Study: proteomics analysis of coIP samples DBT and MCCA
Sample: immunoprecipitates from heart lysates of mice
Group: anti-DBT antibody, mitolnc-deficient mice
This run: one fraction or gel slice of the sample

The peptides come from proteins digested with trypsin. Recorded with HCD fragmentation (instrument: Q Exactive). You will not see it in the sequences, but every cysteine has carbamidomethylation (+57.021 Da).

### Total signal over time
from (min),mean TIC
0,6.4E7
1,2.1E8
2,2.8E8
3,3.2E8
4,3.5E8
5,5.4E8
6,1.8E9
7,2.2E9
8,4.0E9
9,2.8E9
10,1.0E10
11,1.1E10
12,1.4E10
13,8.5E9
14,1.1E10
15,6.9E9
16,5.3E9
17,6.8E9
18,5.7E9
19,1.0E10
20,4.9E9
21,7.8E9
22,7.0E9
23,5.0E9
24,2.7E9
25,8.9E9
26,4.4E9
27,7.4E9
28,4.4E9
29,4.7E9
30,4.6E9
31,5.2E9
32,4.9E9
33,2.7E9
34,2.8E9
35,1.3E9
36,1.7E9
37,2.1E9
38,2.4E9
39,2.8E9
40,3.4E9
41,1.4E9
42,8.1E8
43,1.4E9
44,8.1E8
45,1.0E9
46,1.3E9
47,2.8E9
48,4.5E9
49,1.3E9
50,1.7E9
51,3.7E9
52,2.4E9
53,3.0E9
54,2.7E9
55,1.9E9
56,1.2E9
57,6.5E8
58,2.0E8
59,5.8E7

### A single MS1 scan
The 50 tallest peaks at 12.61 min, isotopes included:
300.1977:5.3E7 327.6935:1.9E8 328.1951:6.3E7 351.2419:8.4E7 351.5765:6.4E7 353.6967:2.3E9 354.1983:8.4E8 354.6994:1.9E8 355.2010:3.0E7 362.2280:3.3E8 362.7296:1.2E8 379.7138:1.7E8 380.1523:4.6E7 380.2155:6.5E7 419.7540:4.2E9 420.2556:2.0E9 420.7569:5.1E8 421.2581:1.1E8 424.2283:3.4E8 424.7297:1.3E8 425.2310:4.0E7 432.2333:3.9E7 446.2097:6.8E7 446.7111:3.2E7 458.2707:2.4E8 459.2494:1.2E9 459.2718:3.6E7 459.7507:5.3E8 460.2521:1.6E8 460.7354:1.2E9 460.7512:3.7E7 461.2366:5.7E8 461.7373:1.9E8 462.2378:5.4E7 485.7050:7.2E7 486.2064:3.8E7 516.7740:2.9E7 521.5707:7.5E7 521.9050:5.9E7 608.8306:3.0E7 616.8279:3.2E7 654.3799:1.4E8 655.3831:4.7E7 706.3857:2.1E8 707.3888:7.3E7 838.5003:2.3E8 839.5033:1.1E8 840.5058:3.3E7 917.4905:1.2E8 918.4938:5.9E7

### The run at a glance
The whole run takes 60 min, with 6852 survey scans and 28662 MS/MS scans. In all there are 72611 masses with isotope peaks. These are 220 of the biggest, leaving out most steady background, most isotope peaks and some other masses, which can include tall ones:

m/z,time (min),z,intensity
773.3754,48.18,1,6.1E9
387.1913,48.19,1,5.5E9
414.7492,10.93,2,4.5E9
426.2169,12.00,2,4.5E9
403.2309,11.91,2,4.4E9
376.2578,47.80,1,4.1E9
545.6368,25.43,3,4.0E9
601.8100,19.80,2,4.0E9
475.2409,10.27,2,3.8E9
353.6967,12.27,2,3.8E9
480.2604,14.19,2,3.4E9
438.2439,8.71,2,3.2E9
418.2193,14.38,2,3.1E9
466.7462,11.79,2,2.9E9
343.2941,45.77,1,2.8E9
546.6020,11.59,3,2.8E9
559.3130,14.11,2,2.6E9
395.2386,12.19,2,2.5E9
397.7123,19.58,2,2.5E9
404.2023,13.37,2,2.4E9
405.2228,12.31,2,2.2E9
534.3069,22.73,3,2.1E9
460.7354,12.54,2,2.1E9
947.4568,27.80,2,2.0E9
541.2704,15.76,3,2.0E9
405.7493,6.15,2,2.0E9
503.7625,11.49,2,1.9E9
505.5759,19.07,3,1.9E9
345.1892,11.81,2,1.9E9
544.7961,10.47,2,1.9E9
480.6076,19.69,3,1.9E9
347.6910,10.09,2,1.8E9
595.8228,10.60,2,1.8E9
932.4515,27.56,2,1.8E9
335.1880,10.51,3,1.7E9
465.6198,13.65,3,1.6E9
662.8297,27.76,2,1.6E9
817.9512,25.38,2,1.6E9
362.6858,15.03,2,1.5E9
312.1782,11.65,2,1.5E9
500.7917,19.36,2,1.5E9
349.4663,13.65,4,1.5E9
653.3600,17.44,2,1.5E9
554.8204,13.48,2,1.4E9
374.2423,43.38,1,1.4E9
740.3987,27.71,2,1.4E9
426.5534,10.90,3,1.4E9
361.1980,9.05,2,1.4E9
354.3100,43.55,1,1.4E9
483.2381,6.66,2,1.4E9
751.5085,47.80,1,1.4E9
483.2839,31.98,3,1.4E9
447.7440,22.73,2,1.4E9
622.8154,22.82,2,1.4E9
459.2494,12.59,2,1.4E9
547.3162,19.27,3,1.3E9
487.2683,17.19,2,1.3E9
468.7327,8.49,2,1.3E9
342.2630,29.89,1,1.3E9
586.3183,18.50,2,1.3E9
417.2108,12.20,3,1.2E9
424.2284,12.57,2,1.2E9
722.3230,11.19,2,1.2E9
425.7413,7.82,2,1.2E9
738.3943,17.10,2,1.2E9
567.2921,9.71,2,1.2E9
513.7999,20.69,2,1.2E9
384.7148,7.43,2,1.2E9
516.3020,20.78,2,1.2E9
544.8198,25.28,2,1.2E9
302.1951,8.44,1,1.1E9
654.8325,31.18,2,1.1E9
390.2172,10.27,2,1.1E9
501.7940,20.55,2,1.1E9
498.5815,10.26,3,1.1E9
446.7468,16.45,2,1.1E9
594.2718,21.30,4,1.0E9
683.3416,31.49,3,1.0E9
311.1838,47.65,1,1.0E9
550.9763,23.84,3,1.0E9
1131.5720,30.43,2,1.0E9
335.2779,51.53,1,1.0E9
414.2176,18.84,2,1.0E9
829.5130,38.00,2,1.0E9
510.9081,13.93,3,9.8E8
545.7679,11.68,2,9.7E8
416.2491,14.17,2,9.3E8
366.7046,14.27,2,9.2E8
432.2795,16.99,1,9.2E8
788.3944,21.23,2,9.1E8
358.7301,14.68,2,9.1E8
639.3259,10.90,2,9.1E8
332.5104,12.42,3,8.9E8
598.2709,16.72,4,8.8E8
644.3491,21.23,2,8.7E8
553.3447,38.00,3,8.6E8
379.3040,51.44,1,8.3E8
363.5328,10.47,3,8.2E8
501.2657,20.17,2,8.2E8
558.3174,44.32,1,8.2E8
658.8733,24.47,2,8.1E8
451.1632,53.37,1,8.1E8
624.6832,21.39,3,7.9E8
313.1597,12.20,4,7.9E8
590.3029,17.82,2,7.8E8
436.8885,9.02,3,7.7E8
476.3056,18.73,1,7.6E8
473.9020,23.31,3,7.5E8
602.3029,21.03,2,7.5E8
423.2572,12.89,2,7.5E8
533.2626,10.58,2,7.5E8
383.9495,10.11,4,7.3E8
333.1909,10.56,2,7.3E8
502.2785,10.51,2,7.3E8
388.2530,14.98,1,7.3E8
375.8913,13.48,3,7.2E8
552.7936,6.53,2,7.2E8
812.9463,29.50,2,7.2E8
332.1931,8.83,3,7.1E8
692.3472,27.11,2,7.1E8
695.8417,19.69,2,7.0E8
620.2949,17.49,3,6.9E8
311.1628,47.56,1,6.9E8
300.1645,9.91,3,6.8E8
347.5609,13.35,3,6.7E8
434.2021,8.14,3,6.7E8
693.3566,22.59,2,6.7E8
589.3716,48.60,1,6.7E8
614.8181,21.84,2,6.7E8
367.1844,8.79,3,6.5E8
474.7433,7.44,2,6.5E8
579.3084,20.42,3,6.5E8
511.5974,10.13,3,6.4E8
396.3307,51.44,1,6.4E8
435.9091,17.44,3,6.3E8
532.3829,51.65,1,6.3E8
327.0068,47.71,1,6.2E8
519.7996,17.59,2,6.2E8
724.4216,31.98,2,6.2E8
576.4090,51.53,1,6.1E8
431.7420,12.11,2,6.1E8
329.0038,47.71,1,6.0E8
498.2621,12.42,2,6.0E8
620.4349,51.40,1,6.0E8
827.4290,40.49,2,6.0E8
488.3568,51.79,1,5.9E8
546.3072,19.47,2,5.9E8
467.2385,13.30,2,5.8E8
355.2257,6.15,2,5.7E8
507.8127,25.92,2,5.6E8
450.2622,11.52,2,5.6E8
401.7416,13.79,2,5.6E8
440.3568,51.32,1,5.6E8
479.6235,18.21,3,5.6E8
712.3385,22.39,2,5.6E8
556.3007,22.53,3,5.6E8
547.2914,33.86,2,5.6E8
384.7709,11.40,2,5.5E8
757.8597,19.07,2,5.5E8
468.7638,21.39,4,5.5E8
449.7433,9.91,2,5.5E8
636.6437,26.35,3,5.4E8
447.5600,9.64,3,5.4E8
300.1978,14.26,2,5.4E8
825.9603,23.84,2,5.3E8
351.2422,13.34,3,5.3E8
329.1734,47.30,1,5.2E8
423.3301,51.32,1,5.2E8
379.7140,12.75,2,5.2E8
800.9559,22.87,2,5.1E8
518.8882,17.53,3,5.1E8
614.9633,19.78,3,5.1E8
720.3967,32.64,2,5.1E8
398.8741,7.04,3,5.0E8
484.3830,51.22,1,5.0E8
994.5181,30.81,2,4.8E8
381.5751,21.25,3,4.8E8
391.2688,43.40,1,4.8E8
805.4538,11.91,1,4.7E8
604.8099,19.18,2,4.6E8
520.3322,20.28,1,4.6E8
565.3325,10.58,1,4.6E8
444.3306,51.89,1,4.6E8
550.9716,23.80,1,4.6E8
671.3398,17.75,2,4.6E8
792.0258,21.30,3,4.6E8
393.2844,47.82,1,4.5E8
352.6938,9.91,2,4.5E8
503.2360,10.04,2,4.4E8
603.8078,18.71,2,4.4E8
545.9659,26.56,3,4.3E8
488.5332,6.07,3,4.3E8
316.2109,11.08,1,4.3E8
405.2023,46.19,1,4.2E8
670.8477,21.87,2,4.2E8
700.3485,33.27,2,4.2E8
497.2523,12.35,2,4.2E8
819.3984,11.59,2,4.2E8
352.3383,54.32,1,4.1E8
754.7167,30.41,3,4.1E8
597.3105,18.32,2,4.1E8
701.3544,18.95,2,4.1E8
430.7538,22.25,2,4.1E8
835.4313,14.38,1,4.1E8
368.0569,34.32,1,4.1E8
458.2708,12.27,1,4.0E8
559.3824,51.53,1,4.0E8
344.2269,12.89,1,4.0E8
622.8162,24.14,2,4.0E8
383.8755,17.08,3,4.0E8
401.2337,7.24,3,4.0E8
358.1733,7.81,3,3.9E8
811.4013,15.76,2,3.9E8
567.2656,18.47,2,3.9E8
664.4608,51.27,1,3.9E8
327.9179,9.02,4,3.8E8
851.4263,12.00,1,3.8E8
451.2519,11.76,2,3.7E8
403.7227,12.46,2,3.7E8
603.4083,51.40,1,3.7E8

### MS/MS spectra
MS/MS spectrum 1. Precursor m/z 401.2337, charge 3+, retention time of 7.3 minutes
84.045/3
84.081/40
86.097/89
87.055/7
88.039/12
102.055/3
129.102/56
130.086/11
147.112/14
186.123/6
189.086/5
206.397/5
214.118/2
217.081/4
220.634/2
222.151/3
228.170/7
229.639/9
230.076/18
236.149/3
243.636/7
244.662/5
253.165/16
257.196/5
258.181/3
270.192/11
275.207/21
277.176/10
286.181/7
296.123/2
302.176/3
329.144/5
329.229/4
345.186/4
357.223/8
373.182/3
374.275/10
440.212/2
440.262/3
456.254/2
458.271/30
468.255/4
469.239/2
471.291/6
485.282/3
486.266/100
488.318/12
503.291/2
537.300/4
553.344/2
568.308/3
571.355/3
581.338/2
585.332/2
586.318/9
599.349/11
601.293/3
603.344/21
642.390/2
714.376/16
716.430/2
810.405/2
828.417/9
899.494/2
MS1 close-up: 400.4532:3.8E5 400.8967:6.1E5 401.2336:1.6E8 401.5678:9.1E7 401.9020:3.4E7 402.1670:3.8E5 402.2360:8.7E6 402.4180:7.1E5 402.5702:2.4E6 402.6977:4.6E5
Best match: LRSEIDNVKK
Estimated probability: 99%
Alternatives: none
From: Keratin, type II cytoskeletal 1 (KRT1, P04264, Homo sapiens) (or a close relative), a common contaminant
Fragment matches: imm. E-H2O at 84.045 | imm. K-NH3 at 84.081 | imm. L/I at 86.097 | imm. N at 87.055 | imm. D at 88.039 | imm. E at 102.055 | y1-H2O at 129.102 | y1-NH3 at 130.086 | y1 at 147.112 | NV-CO internal at 186.123 | SE-CO internal at 189.086 | NV internal at 214.118 | SE internal at 217.081 | VK internal at 228.170 | DN internal at 230.076 | y4-NH3^2 at 236.149 | b4^2 at 243.636 | y4^2 at 244.662 | b2-NH3 at 253.165 | y2-H2O at 257.196 | y2-NH3 at 258.181 | b2 at 270.192 | y2 at 275.207 | y5^2 at 302.176 | DNV internal at 329.144 | a3 at 329.229 | b3 at 357.223 | RSE internal at 373.182 | y3 at 374.275 | a4 at 458.271 | b4-H2O at 468.255 | b4-NH3 at 469.239 | y4-NH3 at 471.291 | b4 at 486.266 | y4 at 488.318 | a5 at 571.355 | b5-H2O at 581.338 | y5-H2O at 585.332 | y5-NH3 at 586.318 | b5 at 599.349 | y5 at 603.344 | b6 at 714.376 | y6 at 716.430 | b7-H2O at 810.405 | b7 at 828.417

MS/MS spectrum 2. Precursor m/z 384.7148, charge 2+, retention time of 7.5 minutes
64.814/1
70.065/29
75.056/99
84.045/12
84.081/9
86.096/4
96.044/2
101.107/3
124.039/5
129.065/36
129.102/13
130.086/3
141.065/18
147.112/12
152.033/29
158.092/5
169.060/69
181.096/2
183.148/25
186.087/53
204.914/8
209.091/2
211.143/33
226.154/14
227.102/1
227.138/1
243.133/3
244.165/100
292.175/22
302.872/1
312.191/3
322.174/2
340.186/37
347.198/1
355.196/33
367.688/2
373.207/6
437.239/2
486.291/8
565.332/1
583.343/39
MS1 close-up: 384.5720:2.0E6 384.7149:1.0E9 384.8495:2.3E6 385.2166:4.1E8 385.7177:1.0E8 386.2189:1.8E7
Best match: GQPLEPK
Estimated probability: 98%
Alternatives: none
Fragment matches: imm. P at 70.065 | imm. E-H2O at 84.045 | imm. K-NH3 at 84.081 | imm. L/I at 86.096 | imm. K at 101.107 | y1-H2O at 129.102 | y1-NH3 at 130.086 | y1 at 147.112 | a2 at 158.092 | b2-NH3 at 169.060 | PL-CO internal at 183.148 | b2 at 186.087 | EP-H2O internal at 209.091 | PL internal at 211.143 | y2-H2O at 226.154 | EP internal at 227.102 | y2-NH3 at 227.138 | LE internal at 243.133 | y2 at 244.165 | y5^2 at 292.175 | PLE-H2O internal at 322.174 | PLE internal at 340.186 | y6-H2O^2 at 347.198 | y3-H2O at 355.196 | y3 at 373.207 | PLEP internal at 437.239 | y4 at 486.291 | y5-H2O at 565.332 | y5 at 583.343

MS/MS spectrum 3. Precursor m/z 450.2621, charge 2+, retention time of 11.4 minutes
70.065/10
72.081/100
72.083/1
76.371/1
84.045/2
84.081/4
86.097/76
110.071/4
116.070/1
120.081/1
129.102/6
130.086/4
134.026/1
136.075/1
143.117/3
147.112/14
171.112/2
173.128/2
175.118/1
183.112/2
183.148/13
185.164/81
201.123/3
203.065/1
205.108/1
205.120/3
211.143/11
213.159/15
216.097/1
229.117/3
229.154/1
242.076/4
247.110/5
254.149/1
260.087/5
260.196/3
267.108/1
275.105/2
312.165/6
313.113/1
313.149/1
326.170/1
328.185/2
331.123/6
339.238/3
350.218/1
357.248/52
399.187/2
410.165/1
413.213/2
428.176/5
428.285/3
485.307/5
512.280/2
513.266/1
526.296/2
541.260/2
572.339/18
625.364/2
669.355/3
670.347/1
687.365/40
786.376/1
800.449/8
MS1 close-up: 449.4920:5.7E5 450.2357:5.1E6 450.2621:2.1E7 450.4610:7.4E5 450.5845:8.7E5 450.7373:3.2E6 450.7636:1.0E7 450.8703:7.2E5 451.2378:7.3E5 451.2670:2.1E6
Best match: VLDSGAPIK
Estimated probability: 99%
Alternatives: none
From: ATP synthase F(1) complex catalytic subunit beta, mitochondrial (Atp5f1b, P56480)
Fragment matches: imm. P at 70.065 | imm. V at 72.081 | imm. K-NH3 at 84.081 | imm. L/I at 86.097 | y1-H2O at 129.102 | y1-NH3 at 130.086 | y1 at 147.112 | PI-CO internal at 183.148 | a2 at 185.164 | LD-CO internal at 201.123 | DS internal at 203.065 | PI internal at 211.143 | b2 at 213.159 | SGA internal at 216.097 | LD internal at 229.117 | DSG-H2O internal at 242.076 | DSG internal at 260.087 | y2 at 260.196 | SGAP internal at 313.149 | b3 at 328.185 | DSGA internal at 331.123 | y3-H2O at 339.238 | y3 at 357.248 | y4 at 428.285 | y5 at 485.307 | y6 at 572.339 | y7-H2O at 669.355 | y7 at 687.365 | y8 at 800.449

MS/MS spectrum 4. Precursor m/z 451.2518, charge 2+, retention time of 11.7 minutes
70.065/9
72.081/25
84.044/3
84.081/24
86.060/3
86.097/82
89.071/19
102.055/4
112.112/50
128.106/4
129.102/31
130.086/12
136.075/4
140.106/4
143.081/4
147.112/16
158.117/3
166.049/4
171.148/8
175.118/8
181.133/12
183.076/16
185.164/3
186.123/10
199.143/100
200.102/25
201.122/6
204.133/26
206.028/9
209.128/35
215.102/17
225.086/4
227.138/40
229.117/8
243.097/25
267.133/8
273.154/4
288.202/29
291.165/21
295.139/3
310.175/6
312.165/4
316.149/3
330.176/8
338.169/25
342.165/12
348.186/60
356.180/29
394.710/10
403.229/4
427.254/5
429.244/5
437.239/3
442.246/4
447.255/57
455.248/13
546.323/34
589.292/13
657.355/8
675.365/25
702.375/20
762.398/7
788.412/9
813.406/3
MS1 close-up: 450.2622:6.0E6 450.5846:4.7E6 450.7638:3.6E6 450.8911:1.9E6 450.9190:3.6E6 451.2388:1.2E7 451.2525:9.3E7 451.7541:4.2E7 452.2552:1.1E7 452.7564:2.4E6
Best match: [Delta:H(2)C(2)]-LSEVVGSGK
Estimated probability: 85%
Alternatives: none
From: Lipoamide acyltransferase component of branched-chain alpha-keto acid dehydrogenase complex, mitochondrial (Dbt, P53395)
Fragment matches: imm. V at 72.081 | imm. E-H2O at 84.044 | imm. K-NH3 at 84.081 | imm. L/I at 86.097 | imm. E at 102.055 | a1 at 112.112 | y1-H2O at 129.102 | y1-NH3 at 130.086 | b1 at 140.106 | y1 at 147.112 | y2-H2O at 186.123 | a2 at 199.143 | EV-CO internal at 201.122 | y2 at 204.133 | b2-H2O at 209.128 | b2 at 227.138 | EV internal at 229.117 | y3-H2O at 273.154 | y3 at 291.165 | SEV internal at 316.149 | y4-H2O at 330.176 | b3-H2O at 338.169 | y4 at 348.186 | b3 at 356.180 | a4 at 427.254 | y5-H2O at 429.244 | b4-H2O at 437.239 | precursor-H2O^2 at 442.246 | y5 at 447.255 | b4 at 455.248 | y6 at 546.323 | y7-H2O at 657.355 | y7 at 675.365 | y8 at 762.398

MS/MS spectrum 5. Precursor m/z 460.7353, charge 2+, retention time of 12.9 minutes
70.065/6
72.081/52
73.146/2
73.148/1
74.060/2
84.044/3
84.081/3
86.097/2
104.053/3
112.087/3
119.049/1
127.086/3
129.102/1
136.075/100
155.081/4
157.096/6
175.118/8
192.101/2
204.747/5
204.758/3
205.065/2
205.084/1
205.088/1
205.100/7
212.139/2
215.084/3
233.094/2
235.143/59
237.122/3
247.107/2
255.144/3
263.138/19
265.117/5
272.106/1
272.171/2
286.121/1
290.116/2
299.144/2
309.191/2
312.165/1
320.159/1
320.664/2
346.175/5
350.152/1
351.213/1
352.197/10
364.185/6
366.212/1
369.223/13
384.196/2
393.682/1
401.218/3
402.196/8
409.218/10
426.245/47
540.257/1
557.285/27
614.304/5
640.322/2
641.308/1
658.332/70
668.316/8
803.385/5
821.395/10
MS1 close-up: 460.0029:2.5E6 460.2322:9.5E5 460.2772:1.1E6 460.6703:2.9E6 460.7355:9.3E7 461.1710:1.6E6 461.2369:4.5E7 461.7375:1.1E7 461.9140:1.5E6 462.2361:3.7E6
Best match: VYTMGPPR
Estimated probability: 99%
Alternatives: none
Fragment matches: imm. P at 70.065 | imm. V at 72.081 | imm. T at 74.060 | imm. M at 104.053 | imm. R-NH3 at 112.087 | GP-CO internal at 127.086 | imm. Y at 136.075 | GP internal at 155.081 | y1 at 175.118 | TM-CO internal at 205.100 | TM-H2O internal at 215.084 | TM internal at 233.094 | a2 at 235.143 | YT-CO internal at 237.122 | YT-H2O internal at 247.107 | y2-NH3 at 255.144 | b2 at 263.138 | YT internal at 265.117 | TMG-H2O internal at 272.106 | y2 at 272.171 | MGP internal at 286.121 | TMG internal at 290.116 | y6-H2O^2 at 320.664 | b3-H2O at 346.175 | y3-H2O at 351.213 | y3-NH3 at 352.197 | b3 at 364.185 | y3 at 369.223 | y7-H2O^2 at 402.196 | y4-NH3 at 409.218 | y4 at 426.245 | y5-NH3 at 540.257 | y5 at 557.285 | y6-H2O at 640.322 | y6-NH3 at 641.308 | y6 at 658.332 | y7-H2O at 803.385 | y7 at 821.395

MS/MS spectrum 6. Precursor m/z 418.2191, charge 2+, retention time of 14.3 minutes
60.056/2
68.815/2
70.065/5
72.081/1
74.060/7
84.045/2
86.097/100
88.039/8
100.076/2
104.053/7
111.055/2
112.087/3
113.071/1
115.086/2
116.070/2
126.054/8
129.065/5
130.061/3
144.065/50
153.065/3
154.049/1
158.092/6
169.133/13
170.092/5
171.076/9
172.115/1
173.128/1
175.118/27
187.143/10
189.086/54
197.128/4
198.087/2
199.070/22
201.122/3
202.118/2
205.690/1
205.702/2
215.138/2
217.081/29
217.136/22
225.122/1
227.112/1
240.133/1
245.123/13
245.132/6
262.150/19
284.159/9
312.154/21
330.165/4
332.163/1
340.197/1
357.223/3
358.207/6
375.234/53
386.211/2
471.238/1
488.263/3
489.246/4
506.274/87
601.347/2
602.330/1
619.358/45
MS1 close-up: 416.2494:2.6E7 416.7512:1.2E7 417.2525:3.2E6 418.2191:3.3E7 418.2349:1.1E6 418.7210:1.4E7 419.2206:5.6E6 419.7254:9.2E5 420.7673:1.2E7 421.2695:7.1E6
Best match: DTLMISR
Estimated probability: 99%
Alternatives: none
Fragment matches: imm. T at 74.060 | imm. L/I at 86.097 | a1 at 88.039 | imm. M at 104.053 | imm. R-NH3 at 112.087 | y1-NH3 at 158.092 | IS-CO internal at 173.128 | y1 at 175.118 | TL-CO internal at 187.143 | a2 at 189.086 | TL-H2O internal at 197.128 | b2-H2O at 199.070 | IS internal at 201.122 | TL internal at 215.138 | b2 at 217.081 | LM-CO internal at 217.136 | y2-NH3 at 245.123 | LM internal at 245.132 | y2 at 262.150 | b3-H2O at 312.154 | b3 at 330.165 | MIS internal at 332.163 | y3-H2O at 357.223 | y3-NH3 at 358.207 | y3 at 375.234 | y4-H2O at 488.263 | y4-NH3 at 489.246 | y4 at 506.274 | y5-H2O at 601.347 | y5-NH3 at 602.330 | y5 at 619.358

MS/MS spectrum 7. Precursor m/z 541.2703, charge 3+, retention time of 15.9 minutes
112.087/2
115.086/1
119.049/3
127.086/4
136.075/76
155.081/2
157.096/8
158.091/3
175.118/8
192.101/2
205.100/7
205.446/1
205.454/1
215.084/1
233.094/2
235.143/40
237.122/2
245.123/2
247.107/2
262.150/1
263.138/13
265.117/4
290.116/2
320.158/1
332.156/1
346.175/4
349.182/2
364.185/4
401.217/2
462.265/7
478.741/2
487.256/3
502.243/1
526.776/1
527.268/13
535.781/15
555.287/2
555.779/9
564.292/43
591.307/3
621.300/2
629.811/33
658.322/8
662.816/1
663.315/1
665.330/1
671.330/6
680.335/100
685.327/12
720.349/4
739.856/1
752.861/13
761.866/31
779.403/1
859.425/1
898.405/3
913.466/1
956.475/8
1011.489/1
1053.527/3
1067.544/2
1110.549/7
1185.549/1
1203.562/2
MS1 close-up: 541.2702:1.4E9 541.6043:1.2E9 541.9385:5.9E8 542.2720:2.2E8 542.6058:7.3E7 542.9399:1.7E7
Compared with scan 5, the neutral mass is about 701.33 Da heavier. Shared peaks include scan 5's b2, b3 and y1.
Best match: VYTMGPPREELSSR
Estimated probability: 99%
Alternatives: none
Fragment matches: imm. R-NH3 at 112.087 | GP-CO internal at 127.086 | imm. Y at 136.075 | GP internal at 155.081 | y1-NH3 at 158.091 | y1 at 175.118 | TM-CO internal at 205.100 | TM-H2O internal at 215.084 | TM internal at 233.094 | a2 at 235.143 | YT-CO internal at 237.122 | y2-NH3 at 245.123 | YT-H2O internal at 247.107 | y2 at 262.150 | b2 at 263.138 | YT internal at 265.117 | TMG internal at 290.116 | y3-NH3 at 332.156 | b3-H2O at 346.175 | y3 at 349.182 | b3 at 364.185 | y4 at 462.265 | y8-NH3^2 at 478.741 | y8^2 at 487.256 | y9-H2O^2 at 526.776 | y9-NH3^2 at 527.268 | y9^2 at 535.781 | y10-H2O^2 at 555.287 | y10-NH3^2 at 555.779 | y10^2 at 564.292 | y5 at 591.307 | y11-NH3^2 at 621.300 | y11^2 at 629.811 | y12-H2O^2 at 671.330 | y12^2 at 680.335 | y6 at 720.349 | y13-H2O^2 at 752.861 | y13^2 at 761.866 | y7-NH3 at 859.425 | y8-NH3 at 956.475 | y9-NH3 at 1053.527 | y10-NH3 at 1110.549

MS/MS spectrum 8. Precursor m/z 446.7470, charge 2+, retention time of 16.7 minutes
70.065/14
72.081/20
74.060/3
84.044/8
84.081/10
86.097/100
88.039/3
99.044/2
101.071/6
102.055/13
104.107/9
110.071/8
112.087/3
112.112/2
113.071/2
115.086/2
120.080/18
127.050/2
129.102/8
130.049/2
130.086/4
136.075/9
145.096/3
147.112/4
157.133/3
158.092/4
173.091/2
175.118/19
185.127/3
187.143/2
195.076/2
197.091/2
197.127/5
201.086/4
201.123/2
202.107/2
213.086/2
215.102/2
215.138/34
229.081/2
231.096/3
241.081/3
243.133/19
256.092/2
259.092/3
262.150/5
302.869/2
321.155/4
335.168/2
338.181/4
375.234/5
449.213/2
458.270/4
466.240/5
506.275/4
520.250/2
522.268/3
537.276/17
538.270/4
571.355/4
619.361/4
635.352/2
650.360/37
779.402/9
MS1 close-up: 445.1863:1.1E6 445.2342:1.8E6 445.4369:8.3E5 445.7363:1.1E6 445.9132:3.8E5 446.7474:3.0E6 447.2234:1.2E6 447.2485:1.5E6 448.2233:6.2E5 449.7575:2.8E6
Best match: LELAQYR
Estimated probability: 99%
Alternatives: none
From: ATP synthase F(1) complex subunit alpha, mitochondrial (Atp5f1a, Q03265)
Fragment matches: imm. E-H2O at 84.044 | imm. L/I at 86.097 | imm. Q at 101.071 | imm. E at 102.055 | imm. R-NH3 at 112.087 | imm. Y at 136.075 | LA-CO internal at 157.133 | y1-NH3 at 158.092 | y1 at 175.118 | LA internal at 185.127 | a2 at 215.138 | b2 at 243.133 | y2-NH3 at 321.155 | y2 at 338.181 | y3-NH3 at 449.213 | y3 at 466.240 | y4-NH3 at 520.250 | y4 at 537.276 | y5 at 650.360 | y6 at 779.402

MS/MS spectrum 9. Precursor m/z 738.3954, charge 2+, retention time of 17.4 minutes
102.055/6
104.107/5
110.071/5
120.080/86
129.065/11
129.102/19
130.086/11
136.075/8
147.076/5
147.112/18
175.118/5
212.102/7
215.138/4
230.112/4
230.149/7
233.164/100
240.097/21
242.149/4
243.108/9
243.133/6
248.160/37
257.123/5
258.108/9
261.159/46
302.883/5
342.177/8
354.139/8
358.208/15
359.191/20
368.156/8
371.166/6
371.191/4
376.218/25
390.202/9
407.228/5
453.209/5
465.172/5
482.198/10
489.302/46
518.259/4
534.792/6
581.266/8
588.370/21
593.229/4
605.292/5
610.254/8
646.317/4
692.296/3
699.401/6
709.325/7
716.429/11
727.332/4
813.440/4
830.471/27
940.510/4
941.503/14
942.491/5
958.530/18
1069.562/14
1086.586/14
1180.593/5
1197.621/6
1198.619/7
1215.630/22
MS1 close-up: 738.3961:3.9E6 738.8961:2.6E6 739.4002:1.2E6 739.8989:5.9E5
Best match: FLEQQNQVLQTK
Estimated probability: 99%
Alternatives: none
From: Keratin, type II cytoskeletal 2 epidermal (KRT2, P35908, Homo sapiens) (or a close relative), a common contaminant
Fragment matches: imm. E at 102.055 | imm. F at 120.080 | y1-H2O at 129.102 | y1-NH3 at 130.086 | y1 at 147.112 | QT-H2O internal at 212.102 | LE-CO internal at 215.138 | QT internal at 230.112 | y2-H2O at 230.149 | a2 at 233.164 | EQ-H2O internal at 240.097 | LQ internal at 242.149 | QN internal at 243.108 | LE internal at 243.133 | y2 at 248.160 | QQ internal at 257.123 | EQ internal at 258.108 | b2 at 261.159 | NQV internal at 342.177 | y3-H2O at 358.208 | y3-NH3 at 359.191 | QQN internal at 371.166 | LEQ internal at 371.191 | y3 at 376.218 | b3 at 390.202 | y7-NH3^2 at 407.228 | y4 at 489.302 | b4 at 518.259 | y9-H2O^2 at 534.792 | y5 at 588.370 | b5 at 646.317 | y6-NH3 at 699.401 | y6 at 716.429 | y7-NH3 at 813.440 | y7 at 830.471 | y8-H2O at 940.510 | y8-NH3 at 941.503 | y8 at 958.530 | y9-NH3 at 1069.562 | y9 at 1086.586 | y10-H2O at 1197.621 | y10-H2O isotope at 1198.619 | y10 at 1215.630

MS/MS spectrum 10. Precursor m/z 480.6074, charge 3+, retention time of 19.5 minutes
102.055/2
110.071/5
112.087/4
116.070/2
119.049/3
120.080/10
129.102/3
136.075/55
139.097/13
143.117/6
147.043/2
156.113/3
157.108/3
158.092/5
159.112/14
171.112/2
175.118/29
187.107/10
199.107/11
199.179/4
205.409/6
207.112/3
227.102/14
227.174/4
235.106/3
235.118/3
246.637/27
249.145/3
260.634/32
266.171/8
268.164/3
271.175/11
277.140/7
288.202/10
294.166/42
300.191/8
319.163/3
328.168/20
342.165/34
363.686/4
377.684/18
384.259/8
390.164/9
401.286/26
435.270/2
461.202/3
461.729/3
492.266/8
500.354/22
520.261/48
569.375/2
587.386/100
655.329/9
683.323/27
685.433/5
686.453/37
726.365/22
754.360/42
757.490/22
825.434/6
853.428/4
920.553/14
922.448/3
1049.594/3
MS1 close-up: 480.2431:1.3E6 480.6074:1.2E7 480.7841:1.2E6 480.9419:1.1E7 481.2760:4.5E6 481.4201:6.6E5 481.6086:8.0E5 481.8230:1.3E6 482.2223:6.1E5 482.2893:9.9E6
Best match: RHPEYAVSVLLR
Estimated probability: 99%
Alternatives: none
From: Albumin (ALB, P02769, Bos taurus), a common contaminant
Fragment matches: imm. E at 102.055 | imm. H at 110.071 | imm. R-NH3 at 112.087 | imm. Y at 136.075 | AV-CO internal at 143.117 | y1-H2O at 157.108 | y1-NH3 at 158.092 | AV internal at 171.112 | y1 at 175.118 | b3-H2O^2 at 187.107 | PE-CO internal at 199.107 | LL-CO internal at 199.179 | YA-CO internal at 207.112 | PE internal at 227.102 | LL internal at 227.174 | YA internal at 235.106 | HP internal at 235.118 | b4^2 at 260.634 | a2 at 266.171 | y2-NH3 at 271.175 | b2-NH3 at 277.140 | y2 at 288.202 | b2 at 294.166 | SVL internal at 300.191 | b5^2 at 342.165 | b6^2 at 377.684 | y3-NH3 at 384.259 | PEY internal at 390.164 | y3 at 401.286 | PEYA internal at 461.202 | b8-H2O^2 at 461.729 | a4 at 492.266 | y4 at 500.354 | b4 at 520.261 | y5-H2O at 569.375 | y5 at 587.386 | a5 at 655.329 | b5 at 683.323 | y6 at 686.453 | a6 at 726.365 | b6 at 754.360 | y7 at 757.490 | a7 at 825.434 | b7 at 853.428 | y8 at 920.553 | b8-H2O at 922.448 | y9 at 1049.594

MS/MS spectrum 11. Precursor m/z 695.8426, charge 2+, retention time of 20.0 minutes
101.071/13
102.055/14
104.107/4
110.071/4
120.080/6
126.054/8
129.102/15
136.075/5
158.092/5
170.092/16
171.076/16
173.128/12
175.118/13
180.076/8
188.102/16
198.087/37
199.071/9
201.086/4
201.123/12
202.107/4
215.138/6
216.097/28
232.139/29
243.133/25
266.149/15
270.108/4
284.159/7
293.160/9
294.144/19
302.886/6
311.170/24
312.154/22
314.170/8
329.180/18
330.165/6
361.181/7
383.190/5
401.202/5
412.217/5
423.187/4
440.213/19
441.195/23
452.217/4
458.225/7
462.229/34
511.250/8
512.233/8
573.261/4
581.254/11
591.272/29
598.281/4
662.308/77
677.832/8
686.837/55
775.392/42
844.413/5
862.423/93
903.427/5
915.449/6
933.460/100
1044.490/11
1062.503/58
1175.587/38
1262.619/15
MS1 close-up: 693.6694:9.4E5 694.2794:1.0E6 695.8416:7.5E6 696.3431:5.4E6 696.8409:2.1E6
Best match: QSLEASLAETEGR
Estimated probability: 99%
Alternatives: none
From: Keratin, type I cytoskeletal 10 (KRT10, P13645, Homo sapiens) (or a close relative), a common contaminant
Fragment matches: a1 at 101.071 | imm. E at 102.055 | y1-NH3 at 158.092 | SL-CO internal at 173.128 | y1 at 175.118 | a2 at 188.102 | b2-H2O at 198.087 | b2-NH3 at 199.071 | EA internal at 201.086 | SL internal at 201.123 | LE-CO internal at 215.138 | b2 at 216.097 | y2 at 232.139 | LE internal at 243.133 | b3-H2O at 311.170 | b3-NH3 at 312.154 | LEA internal at 314.170 | b3 at 329.180 | SLE internal at 330.165 | y3 at 361.181 | SLEA internal at 401.202 | b4-H2O at 440.213 | b4-NH3 at 441.195 | b4 at 458.225 | y4 at 462.229 | b5-H2O at 511.250 | b5-NH3 at 512.233 | y5-H2O at 573.261 | y5 at 591.272 | b6-H2O at 598.281 | y6 at 662.308 | precursor-H2O^2 at 686.837 | y7 at 775.392 | y8-H2O at 844.413 | y8 at 862.423 | y9-H2O at 915.449 | y9 at 933.460 | y10-H2O at 1044.490 | y10 at 1062.503 | y11 at 1175.587 | y12 at 1262.619

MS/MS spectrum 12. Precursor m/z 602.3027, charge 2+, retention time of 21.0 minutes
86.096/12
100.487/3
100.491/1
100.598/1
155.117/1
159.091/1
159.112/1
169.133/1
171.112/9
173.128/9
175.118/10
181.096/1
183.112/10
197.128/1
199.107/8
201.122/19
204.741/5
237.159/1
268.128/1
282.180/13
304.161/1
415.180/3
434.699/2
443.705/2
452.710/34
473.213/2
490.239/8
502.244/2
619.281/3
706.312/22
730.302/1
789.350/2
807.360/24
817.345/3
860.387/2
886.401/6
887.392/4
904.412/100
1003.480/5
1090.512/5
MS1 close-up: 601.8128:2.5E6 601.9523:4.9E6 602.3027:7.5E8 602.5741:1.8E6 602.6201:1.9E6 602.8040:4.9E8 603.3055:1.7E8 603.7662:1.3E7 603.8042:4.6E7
Best match: LSVPTSEWQ[Deamidated]R
Estimated probability: 99%
Alternatives: none
Fragment matches: imm. L/I at 86.096 | imm. W at 159.091 | VP-CO internal at 169.133 | PT-CO internal at 171.112 | a2 at 173.128 | y1 at 175.118 | PT-H2O internal at 181.096 | b2-H2O at 183.112 | VP internal at 197.128 | PT internal at 199.107 | b2 at 201.122 | b3-H2O at 282.180 | y2 at 304.161 | PTSE internal at 415.180 | y7-H2O^2 at 443.705 | y7^2 at 452.710 | y3-NH3 at 473.213 | y3 at 490.239 | y8^2 at 502.244 | y4 at 619.281 | y5 at 706.312 | PTSEWQ[Deamidated] internal at 730.302 | y6-H2O at 789.350 | y6 at 807.360 | y7-H2O at 886.401 | y7-NH3 at 887.392 | y7 at 904.412 | y8 at 1003.480 | y9 at 1090.512

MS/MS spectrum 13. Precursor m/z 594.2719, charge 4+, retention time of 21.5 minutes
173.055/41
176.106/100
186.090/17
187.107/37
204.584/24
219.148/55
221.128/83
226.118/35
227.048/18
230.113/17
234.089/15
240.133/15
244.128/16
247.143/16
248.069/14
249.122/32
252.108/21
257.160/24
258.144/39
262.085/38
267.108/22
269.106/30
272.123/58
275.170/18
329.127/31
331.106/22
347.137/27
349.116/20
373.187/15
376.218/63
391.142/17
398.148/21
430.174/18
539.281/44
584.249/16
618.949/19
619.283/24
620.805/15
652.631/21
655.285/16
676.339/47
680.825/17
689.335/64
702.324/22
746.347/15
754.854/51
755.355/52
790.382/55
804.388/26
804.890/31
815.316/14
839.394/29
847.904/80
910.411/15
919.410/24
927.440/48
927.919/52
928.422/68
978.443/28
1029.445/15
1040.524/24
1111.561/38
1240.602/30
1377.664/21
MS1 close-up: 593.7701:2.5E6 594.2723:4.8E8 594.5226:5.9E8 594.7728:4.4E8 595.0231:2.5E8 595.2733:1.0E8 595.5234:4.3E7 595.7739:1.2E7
Best match: GDVFTCSVMHEALHNHYTQK
Estimated probability: 99%
Alternatives: none
Fragment matches: b2 at 173.055 | SV internal at 187.107 | VF-CO internal at 219.148 | FT-CO internal at 221.128 | y5^3 at 226.118 | TQ internal at 230.113 | TC-CO internal at 234.089 | a3 at 244.128 | VF internal at 247.143 | CS internal at 248.069 | FT internal at 249.122 | HN internal at 252.108 | y2-H2O at 257.160 | y2-NH3 at 258.144 | TC internal at 262.085 | HE internal at 267.108 | MH internal at 269.106 | b3 at 272.123 | y2 at 275.170 | CSV-H2O internal at 329.127 | TCS-H2O internal at 331.106 | CSV internal at 347.137 | TCS internal at 349.116 | y3 at 376.218 | MHE internal at 398.148 | y4 at 539.281 | y15^3 at 618.949 | y15^3 isotope at 619.283 | y10^2 at 620.805 | y16^3 at 652.631 | y5 at 676.339 | y11-NH3^2 at 680.825 | y11^2 at 689.335 | y12-NH3^2 at 746.347 | y12^2 at 754.854 | y12^2 isotope at 755.355 | y6 at 790.382 | y13^2 at 804.388 | y13^2 isotope at 804.890 | y14-NH3^2 at 839.394 | y14^2 at 847.904 | y7-NH3 at 910.411 | y15-NH3^2 at 919.410 | y7 at 927.440 | y15^2 at 927.919 | y15^2 isotope at 928.422 | y16^2 at 978.443 | y8 at 1040.524 | y9 at 1111.561 | y10 at 1240.602 | y11 at 1377.664

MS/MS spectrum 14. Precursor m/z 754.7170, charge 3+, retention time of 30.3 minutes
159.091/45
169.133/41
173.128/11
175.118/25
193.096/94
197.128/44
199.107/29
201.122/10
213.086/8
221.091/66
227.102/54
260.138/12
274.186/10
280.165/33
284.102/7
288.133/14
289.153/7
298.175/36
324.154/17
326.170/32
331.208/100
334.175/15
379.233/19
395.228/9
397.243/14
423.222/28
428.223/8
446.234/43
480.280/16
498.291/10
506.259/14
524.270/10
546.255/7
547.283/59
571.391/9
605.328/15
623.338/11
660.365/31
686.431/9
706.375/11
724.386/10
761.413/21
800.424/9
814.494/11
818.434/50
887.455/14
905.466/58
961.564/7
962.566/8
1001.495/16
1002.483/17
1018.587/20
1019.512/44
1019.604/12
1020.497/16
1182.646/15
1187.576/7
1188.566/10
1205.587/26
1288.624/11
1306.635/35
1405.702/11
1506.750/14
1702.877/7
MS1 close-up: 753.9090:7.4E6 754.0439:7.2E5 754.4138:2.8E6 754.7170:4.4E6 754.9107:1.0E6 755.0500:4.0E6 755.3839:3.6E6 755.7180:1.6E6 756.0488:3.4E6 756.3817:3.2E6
Best match: GYLPEPVTVTWNSGTLTN[Deamidated]GVR
Estimated probability: 99%
Alternatives: none
Fragment matches: imm. W at 159.091 | PV-CO internal at 169.133 | VT-CO internal at 173.128 | y1 at 175.118 | a2 at 193.096 | PV internal at 197.128 | PE-CO internal at 199.107 | VT internal at 201.122 | b2 at 221.091 | PE internal at 227.102 | TW-CO internal at 260.138 | y2 at 274.186 | PVT-H2O internal at 280.165 | TW internal at 288.133 | PVT internal at 298.175 | PEP internal at 324.154 | EPV internal at 326.170 | y3 at 331.208 | b3 at 334.175 | PVTV internal at 397.243 | PEPV internal at 423.222 | y4-H2O at 428.223 | y4 at 446.234 | PVTVT internal at 498.291 | PEPVT internal at 524.270 | y5 at 547.283 | PEPVTV internal at 623.338 | y6 at 660.365 | y7 at 761.413 | y8-H2O at 800.424 | y8 at 818.434 | y9-H2O at 887.455 | y9 at 905.466 | y10-H2O at 1001.495 | y10-NH3 at 1002.483 | y10 at 1019.512 | y11-H2O at 1187.576 | y11-NH3 at 1188.566 | y11 at 1205.587 | y12-H2O at 1288.624 | y12 at 1306.635 | y13 at 1405.702 | y14 at 1506.750 | y16 at 1702.877

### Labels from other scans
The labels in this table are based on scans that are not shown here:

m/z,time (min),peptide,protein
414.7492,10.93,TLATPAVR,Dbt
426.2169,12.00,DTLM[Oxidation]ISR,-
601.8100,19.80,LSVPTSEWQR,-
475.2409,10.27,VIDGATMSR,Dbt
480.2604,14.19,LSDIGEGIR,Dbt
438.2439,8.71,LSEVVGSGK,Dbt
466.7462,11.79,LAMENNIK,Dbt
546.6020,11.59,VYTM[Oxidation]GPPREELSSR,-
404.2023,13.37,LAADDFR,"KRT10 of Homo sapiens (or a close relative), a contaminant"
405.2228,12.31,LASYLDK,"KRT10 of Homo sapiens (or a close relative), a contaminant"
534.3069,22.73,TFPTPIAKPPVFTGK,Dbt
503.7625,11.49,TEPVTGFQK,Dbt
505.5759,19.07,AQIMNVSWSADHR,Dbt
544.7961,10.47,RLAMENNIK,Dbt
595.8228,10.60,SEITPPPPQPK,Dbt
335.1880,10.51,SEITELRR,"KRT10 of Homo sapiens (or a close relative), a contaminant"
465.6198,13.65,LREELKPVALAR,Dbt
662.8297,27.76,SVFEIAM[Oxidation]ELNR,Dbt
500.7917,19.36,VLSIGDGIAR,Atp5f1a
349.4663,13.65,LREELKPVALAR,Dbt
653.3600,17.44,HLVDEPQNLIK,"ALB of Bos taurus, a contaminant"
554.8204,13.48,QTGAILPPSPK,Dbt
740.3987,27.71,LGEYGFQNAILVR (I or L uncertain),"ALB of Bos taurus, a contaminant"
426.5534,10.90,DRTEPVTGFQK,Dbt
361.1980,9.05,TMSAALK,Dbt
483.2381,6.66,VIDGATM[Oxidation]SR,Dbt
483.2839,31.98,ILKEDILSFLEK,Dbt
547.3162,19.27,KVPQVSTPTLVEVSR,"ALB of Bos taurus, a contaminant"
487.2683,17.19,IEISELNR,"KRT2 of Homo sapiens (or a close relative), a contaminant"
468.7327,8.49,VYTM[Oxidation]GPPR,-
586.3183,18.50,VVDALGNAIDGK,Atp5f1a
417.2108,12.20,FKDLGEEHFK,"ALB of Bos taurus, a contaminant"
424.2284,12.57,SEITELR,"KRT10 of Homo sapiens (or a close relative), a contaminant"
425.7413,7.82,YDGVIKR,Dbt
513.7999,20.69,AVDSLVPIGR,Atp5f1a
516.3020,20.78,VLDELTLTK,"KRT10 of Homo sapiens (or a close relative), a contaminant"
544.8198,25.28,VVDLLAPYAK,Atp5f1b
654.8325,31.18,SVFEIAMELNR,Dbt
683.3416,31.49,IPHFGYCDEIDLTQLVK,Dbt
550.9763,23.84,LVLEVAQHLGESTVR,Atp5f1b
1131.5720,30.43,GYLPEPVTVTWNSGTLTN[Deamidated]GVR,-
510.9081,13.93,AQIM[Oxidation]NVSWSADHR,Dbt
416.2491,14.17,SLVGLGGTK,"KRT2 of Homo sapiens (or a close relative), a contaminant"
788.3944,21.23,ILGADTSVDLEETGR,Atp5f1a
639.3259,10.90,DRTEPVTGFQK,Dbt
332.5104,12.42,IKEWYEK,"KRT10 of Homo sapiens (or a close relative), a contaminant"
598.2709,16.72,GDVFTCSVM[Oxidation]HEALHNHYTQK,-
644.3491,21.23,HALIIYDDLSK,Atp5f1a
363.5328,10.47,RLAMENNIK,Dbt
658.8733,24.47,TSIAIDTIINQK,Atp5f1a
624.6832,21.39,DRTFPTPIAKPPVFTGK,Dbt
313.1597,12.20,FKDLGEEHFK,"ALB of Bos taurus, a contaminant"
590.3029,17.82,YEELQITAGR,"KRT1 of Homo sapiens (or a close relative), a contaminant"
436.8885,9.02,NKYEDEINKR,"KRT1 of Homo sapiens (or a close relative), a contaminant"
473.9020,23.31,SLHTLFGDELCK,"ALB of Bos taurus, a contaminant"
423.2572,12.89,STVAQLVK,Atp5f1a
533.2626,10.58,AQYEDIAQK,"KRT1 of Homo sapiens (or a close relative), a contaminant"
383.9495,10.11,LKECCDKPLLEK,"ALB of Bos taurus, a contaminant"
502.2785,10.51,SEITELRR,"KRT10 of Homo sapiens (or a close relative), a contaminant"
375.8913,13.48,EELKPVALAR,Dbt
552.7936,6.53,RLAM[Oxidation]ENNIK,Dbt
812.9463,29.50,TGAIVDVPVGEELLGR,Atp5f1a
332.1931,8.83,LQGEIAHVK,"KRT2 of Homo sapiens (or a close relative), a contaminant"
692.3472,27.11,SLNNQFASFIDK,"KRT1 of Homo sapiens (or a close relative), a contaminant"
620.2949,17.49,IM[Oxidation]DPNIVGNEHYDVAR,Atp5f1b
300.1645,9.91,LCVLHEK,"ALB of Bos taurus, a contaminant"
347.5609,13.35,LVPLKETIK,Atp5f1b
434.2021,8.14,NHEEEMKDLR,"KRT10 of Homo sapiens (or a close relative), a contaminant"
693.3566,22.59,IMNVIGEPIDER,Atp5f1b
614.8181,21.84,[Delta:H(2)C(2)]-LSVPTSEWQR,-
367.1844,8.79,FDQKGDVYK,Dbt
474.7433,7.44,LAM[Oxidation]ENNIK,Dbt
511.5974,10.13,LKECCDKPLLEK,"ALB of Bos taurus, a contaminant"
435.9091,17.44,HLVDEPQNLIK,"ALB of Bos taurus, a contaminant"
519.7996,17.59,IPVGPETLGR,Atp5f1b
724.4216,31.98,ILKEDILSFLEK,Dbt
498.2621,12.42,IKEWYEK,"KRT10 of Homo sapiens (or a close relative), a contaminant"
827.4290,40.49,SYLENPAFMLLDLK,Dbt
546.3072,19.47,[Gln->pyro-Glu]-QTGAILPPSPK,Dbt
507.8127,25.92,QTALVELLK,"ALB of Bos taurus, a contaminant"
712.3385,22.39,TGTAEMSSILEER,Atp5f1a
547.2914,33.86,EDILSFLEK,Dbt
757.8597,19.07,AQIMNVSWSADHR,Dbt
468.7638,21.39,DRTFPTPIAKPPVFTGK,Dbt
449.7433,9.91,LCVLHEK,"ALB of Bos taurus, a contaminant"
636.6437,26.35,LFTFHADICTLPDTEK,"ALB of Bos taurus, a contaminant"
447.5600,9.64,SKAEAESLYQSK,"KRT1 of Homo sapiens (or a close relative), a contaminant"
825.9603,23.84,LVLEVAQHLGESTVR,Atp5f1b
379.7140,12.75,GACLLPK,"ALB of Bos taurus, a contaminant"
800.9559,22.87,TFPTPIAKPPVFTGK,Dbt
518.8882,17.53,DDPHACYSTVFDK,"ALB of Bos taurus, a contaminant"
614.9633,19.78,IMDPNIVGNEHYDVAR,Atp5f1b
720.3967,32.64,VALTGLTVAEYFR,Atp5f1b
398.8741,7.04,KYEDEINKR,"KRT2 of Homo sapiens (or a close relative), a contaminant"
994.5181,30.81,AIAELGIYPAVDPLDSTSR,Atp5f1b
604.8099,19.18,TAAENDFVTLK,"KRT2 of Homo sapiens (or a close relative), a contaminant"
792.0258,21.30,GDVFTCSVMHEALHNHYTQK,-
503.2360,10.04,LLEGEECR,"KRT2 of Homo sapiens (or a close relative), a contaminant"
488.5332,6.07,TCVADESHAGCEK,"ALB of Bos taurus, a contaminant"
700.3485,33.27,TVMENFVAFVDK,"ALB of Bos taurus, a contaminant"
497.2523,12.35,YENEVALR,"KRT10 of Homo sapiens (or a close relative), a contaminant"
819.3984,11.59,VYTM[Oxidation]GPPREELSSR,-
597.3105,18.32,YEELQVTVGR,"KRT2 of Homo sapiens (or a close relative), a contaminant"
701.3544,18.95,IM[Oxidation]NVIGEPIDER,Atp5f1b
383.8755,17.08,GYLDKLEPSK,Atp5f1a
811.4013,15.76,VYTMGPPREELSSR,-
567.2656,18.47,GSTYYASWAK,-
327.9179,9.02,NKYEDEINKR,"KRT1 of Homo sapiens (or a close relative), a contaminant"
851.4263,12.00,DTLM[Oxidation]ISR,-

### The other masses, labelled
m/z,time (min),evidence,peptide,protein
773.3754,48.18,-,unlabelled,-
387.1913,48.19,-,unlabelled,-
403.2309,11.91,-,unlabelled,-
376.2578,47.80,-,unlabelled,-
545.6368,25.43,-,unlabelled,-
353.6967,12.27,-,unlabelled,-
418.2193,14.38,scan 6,DTLMISR,-
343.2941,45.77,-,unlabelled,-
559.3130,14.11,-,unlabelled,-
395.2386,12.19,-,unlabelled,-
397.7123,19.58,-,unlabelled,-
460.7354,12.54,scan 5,VYTMGPPR,-
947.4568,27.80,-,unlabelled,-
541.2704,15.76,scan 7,VYTMGPPREELSSR,-
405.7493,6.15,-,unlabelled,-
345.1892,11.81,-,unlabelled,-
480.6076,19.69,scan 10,RHPEYAVSVLLR,"ALB of Bos taurus, a contaminant"
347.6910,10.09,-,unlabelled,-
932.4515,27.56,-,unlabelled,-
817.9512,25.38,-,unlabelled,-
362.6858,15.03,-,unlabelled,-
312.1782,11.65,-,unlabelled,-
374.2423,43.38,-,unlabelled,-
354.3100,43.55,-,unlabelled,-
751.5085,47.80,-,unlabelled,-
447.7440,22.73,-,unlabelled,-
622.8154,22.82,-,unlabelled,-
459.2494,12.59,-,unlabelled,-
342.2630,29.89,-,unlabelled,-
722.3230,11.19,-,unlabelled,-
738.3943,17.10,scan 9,FLEQQNQVLQTK,"KRT2 of Homo sapiens (or a close relative), a contaminant"
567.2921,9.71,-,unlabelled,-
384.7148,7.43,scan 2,GQPLEPK,-
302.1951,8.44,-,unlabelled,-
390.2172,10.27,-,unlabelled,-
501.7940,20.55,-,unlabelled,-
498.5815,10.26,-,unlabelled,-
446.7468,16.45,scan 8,LELAQYR,Atp5f1a
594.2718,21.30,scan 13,GDVFTCSVMHEALHNHYTQK,-
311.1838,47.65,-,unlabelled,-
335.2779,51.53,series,"likely a PEG-type polymer or detergent, in a series 44.026 Da apart in neutral mass",-
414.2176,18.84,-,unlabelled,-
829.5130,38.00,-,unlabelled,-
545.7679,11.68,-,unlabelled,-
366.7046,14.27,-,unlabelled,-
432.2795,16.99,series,"likely a PEG-type polymer or detergent, in a series 44.026 Da apart in neutral mass",-
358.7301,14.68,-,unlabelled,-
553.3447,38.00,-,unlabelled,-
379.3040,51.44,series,"likely a PEG-type polymer or detergent, in a series 44.026 Da apart in neutral mass",-
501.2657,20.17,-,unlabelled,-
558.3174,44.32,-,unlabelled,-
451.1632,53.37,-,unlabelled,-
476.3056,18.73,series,"likely a PEG-type polymer or detergent, in a series 44.026 Da apart in neutral mass",-
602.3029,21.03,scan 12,LSVPTSEWQ[Deamidated]R,-
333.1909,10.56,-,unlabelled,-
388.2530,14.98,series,"likely a PEG-type polymer or detergent, in a series 44.026 Da apart in neutral mass",-
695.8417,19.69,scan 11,QSLEASLAETEGR,"KRT10 of Homo sapiens (or a close relative), a contaminant"
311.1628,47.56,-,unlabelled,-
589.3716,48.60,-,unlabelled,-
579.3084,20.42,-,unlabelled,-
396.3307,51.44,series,"likely a PEG-type polymer or detergent, in a series 44.026 Da apart in neutral mass",-
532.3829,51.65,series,"likely a PEG-type polymer or detergent, in a series 44.026 Da apart in neutral mass",-
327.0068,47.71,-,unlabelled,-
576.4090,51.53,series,"likely a PEG-type polymer or detergent, in a series 44.026 Da apart in neutral mass",-
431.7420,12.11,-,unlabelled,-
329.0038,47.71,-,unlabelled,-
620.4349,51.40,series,"likely a PEG-type polymer or detergent, in a series 44.026 Da apart in neutral mass",-
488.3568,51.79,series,"likely a PEG-type polymer or detergent, in a series 44.026 Da apart in neutral mass",-
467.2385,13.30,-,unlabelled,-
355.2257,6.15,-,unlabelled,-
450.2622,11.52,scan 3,VLDSGAPIK,Atp5f1b
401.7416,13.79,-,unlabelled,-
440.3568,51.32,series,"likely a PEG-type polymer or detergent, in a series 44.026 Da apart in neutral mass",-
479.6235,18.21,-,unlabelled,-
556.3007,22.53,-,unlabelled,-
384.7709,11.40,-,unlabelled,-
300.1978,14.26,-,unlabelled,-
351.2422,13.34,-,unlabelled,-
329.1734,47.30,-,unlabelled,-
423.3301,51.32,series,"likely a PEG-type polymer or detergent, in a series 44.026 Da apart in neutral mass",-
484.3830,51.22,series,"likely a PEG-type polymer or detergent, in a series 44.026 Da apart in neutral mass",-
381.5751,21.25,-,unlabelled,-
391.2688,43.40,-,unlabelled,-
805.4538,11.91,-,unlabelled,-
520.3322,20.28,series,"likely a PEG-type polymer or detergent, in a series 44.026 Da apart in neutral mass",-
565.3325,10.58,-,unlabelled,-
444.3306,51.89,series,"likely a PEG-type polymer or detergent, in a series 44.026 Da apart in neutral mass",-
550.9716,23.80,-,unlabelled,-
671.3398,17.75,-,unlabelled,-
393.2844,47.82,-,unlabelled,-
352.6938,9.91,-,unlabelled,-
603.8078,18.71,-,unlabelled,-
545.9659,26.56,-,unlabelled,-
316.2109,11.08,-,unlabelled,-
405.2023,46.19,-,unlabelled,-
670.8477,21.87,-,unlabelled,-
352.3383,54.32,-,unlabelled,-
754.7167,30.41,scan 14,GYLPEPVTVTWNSGTLTN[Deamidated]GVR,-
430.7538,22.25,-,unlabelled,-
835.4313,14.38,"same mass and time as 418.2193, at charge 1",DTLMISR,-
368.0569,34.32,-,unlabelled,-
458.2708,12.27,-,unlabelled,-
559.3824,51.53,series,"likely a PEG-type polymer or detergent, in a series 44.026 Da apart in neutral mass",-
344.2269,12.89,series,"likely a PEG-type polymer or detergent, in a series 44.026 Da apart in neutral mass",-
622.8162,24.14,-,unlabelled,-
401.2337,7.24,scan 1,LRSEIDNVKK,"KRT1 of Homo sapiens (or a close relative), a contaminant"
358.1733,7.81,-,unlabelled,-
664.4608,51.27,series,"likely a PEG-type polymer or detergent, in a series 44.026 Da apart in neutral mass",-
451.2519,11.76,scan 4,[Delta:H(2)C(2)]-LSEVVGSGK,Dbt
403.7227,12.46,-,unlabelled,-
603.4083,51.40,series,"likely a PEG-type polymer or detergent, in a series 44.026 Da apart in neutral mass",-

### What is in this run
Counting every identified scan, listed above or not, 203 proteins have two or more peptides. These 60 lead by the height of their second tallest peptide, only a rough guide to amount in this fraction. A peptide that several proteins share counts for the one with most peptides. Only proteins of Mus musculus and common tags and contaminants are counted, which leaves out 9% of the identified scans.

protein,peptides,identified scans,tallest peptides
"Lipoamide acyltransferase component of branched-chain alpha-keto acid dehydrogenase complex, mitochondrial (Dbt, P53395)",90,500,4.5E9 3.8E9 3.4E9
"Keratin, type I cytoskeletal 10 (KRT10, P13645, Homo sapiens), a common contaminant",55,199,2.4E9 2.2E9 1.7E9
"Albumin (ALB, P02769, Bos taurus), a common contaminant",104,376,2.5E9 1.9E9 1.8E9
"ATP synthase F(1) complex subunit alpha, mitochondrial (Atp5f1a, Q03265)",76,252,1.5E9 1.3E9 1.2E9
"ATP synthase F(1) complex catalytic subunit beta, mitochondrial (Atp5f1b, P56480)",54,231,1.5E9 1.2E9 1.1E9
"Keratin, type II cytoskeletal 2 epidermal (KRT2, P35908, Homo sapiens), a common contaminant",75,216,1.3E9 1.2E9 1.0E9
"Keratin, type II cytoskeletal 1 (KRT1, P04264, Homo sapiens), a common contaminant",49,185,1.5E9 7.8E8 7.7E8
"Trifunctional enzyme subunit beta, mitochondrial (Hadhb, Q99JY0)",31,64,3.3E8 2.2E8 1.8E8
"ADP/ATP translocase 1 (Slc25a4, P48962)",18,30,2.2E8 1.9E8 1.1E8
"Keratin, type I cytoskeletal 9 (KRT9, P35527, Homo sapiens), a common contaminant",37,84,2.3E8 1.8E8 1.4E8
"Keratin, type II cytoskeletal 5 (KRT5, P13647, Homo sapiens), a common contaminant",37,63,2.6E8 1.4E8 1.1E8
"Sarcalumenin (Srl, Q7TQ48)",25,52,1.1E8 1.1E8 7.6E7
"TFG protein (Tfg, Q9Z1A1)",14,31,2.0E8 1.1E8 3.9E7
"Igh protein (Igh, I6L985)",15,27,2.6E8 1.1E8 5.0E7
"Elongation factor 1-alpha 2 (Eef1a2, P62631)",15,21,1.7E8 1.1E8 9.6E7
"Heterogeneous nuclear ribonucleoprotein H (Hnrnph1, O35737)",17,26,1.1E8 1.0E8 5.3E7
"Very long-chain specific acyl-CoA dehydrogenase, mitochondrial (Acadvl, P50544)",38,62,1.2E8 9.5E7 9.4E7
"Heterogeneous nuclear ribonucleoprotein L (Hnrnpl, Q8R081)",23,43,9.0E7 9.0E7 7.8E7
"Immunoglobulin heavy constant gamma 2B (Ighg2b, P01867)",18,31,1.4E8 9.0E7 4.2E7
"Heterogeneous nuclear ribonucleoprotein K (Hnrnpk, P61979)",19,31,1.0E8 7.0E7 4.2E7
"Tubulin beta-4B chain (Tubb4b, P68372)",21,38,6.9E7 5.3E7 3.8E7
"Dihydrolipoyl dehydrogenase, mitochondrial (Dld, O08749)",15,25,6.0E7 4.8E7 4.3E7
"Ribonuclease inhibitor (Rnh1, Q91VI7)",6,7,1.4E8 4.5E7 3.6E7
"Keratin, type I cytoskeletal 14 (KRT14, P02533, Homo sapiens), a common contaminant",25,36,6.3E7 4.4E7 3.7E7
"Tubulin alpha-4A chain (Tuba4a, P68368)",17,32,7.2E7 4.1E7 3.6E7
"Trypsin (P00761, Sus scrofa), a common contaminant",13,33,4.4E9 4.0E7 1.7E7
"Succinate dehydrogenase [ubiquinone] flavoprotein subunit, mitochondrial (Sdha, Q8K2B3)",19,26,4.3E7 3.6E7 3.3E7
"Albumin (Alb, P07724)",23,29,5.2E7 3.3E7 2.3E7
"Keratin, type II cytoskeletal 6A (KRT6A, P02538, Homo sapiens), a common contaminant",18,23,3.3E7 3.3E7 2.9E7
"Isocitrate dehydrogenase [NADP], mitochondrial (Idh2, P54071)",21,29,6.1E7 3.1E7 2.0E7
"RNA-binding protein FUS (Fus, P56959)",9,15,6.9E7 2.9E7 2.8E7
"Dihydrolipoyllysine-residue succinyltransferase component of 2-oxoglutarate dehydrogenase complex, mitochondrial (Dlst, Q9D2G2)",8,12,2.9E7 2.9E7 2.2E7
Ig-like domain-containing protein (Q9D8L4),10,18,1.3E8 2.8E7 1.9E7
"Heterogeneous nuclear ribonucleoprotein Q (Syncrip, Q7TMK9)",12,16,4.1E7 2.8E7 2.7E7
"Albumin (ALB, P02768, Homo sapiens), a common contaminant",8,12,2.9E7 2.7E7 1.5E7
"Pyruvate dehydrogenase protein X component, mitochondrial (Pdhx, Q8BKZ9)",10,14,2.7E7 2.6E7 1.7E7
"Fumarate hydratase, mitochondrial (Fh, P97807)",14,21,5.4E7 2.5E7 2.1E7
"Tubulin alpha-1B chain (Tuba1b, P05213) (or a close relative)",3,3,2.6E7 2.5E7 7.9E6
"60 kDa heat shock protein, mitochondrial (Hspd1, P63038)",18,20,3.8E7 2.4E7 2.3E7
"Hydroxysteroid dehydrogenase-like protein 2 (Hsdl2, Q2TPA8)",12,16,2.9E7 2.4E7 8.8E6
"Actin, aortic smooth muscle (Acta2, P62737) (or a close relative)",11,15,3.1E7 2.4E7 2.0E7
"Solute carrier family 25 member 3 (Slc25a3, Q8VEM8)",6,6,2.5E7 2.1E7 9.8E6
"Atypical kinase COQ8A, mitochondrial (Coq8a, Q60936)",13,16,3.9E7 1.9E7 1.4E7
Ig gamma-3 chain C region (P03987),7,11,2.0E7 1.9E7 1.7E7
"EH domain-containing protein 2 (Ehd2, Q8BH64)",25,33,3.6E7 1.8E7 1.8E7
"3-ketoacyl-CoA thiolase, mitochondrial (Acaa2, Q8BWT1)",14,17,1.9E7 1.8E7 1.6E7
"Annexin A7 (Anxa7, Q07076)",14,17,3.7E7 1.7E7 1.6E7
"Histone-arginine methyltransferase CARM1 (Carm1, Q9WVG6)",11,14,1.8E7 1.7E7 1.3E7
"Desmin (Des, P31001)",19,21,3.0E7 1.6E7 1.6E7
"Medium-chain specific acyl-CoA dehydrogenase, mitochondrial (Acadm, P45952)",12,13,1.6E7 1.6E7 1.1E7
"Alpha-1-antiproteinase (SERPINA1, P34955, Bos taurus), a common contaminant",12,13,2.2E7 1.5E7 1.2E7
"Sorting and assembly machinery component 50 homolog (Samm50, Q8BGH2)",10,12,1.7E7 1.5E7 1.2E7
"Stress-70 protein, mitochondrial (Hspa9, P38647)",19,21,1.6E7 1.4E7 1.4E7
"Keratin, type I cytoskeletal 16 (KRT16, P08779, Homo sapiens), a common contaminant",11,15,2.0E7 1.4E7 1.1E7
"Calsequestrin-2 (Casq2, O09161)",7,8,1.5E7 1.4E7 1.2E7
"KH domain-containing, RNA-binding, signal transduction-associated protein 1 (Khdrbs1, Q60749)",5,6,1.5E7 1.4E7 1.0E7
"Dihydrolipoyllysine-residue acetyltransferase component of pyruvate dehydrogenase complex, mitochondrial (Dlat, Q8BMF4)",10,15,2.5E7 1.3E7 8.9E6
"Glyceraldehyde-3-phosphate dehydrogenase (Gapdh, P16858)",11,14,1.9E7 1.3E7 7.2E6
"EH domain-containing protein 4 (Ehd4, Q9EQP2)",12,13,1.6E7 1.3E7 1.1E7
"Aldehyde dehydrogenase, mitochondrial (Aldh2, P47738)",11,11,1.5E7 1.3E7 1.1E7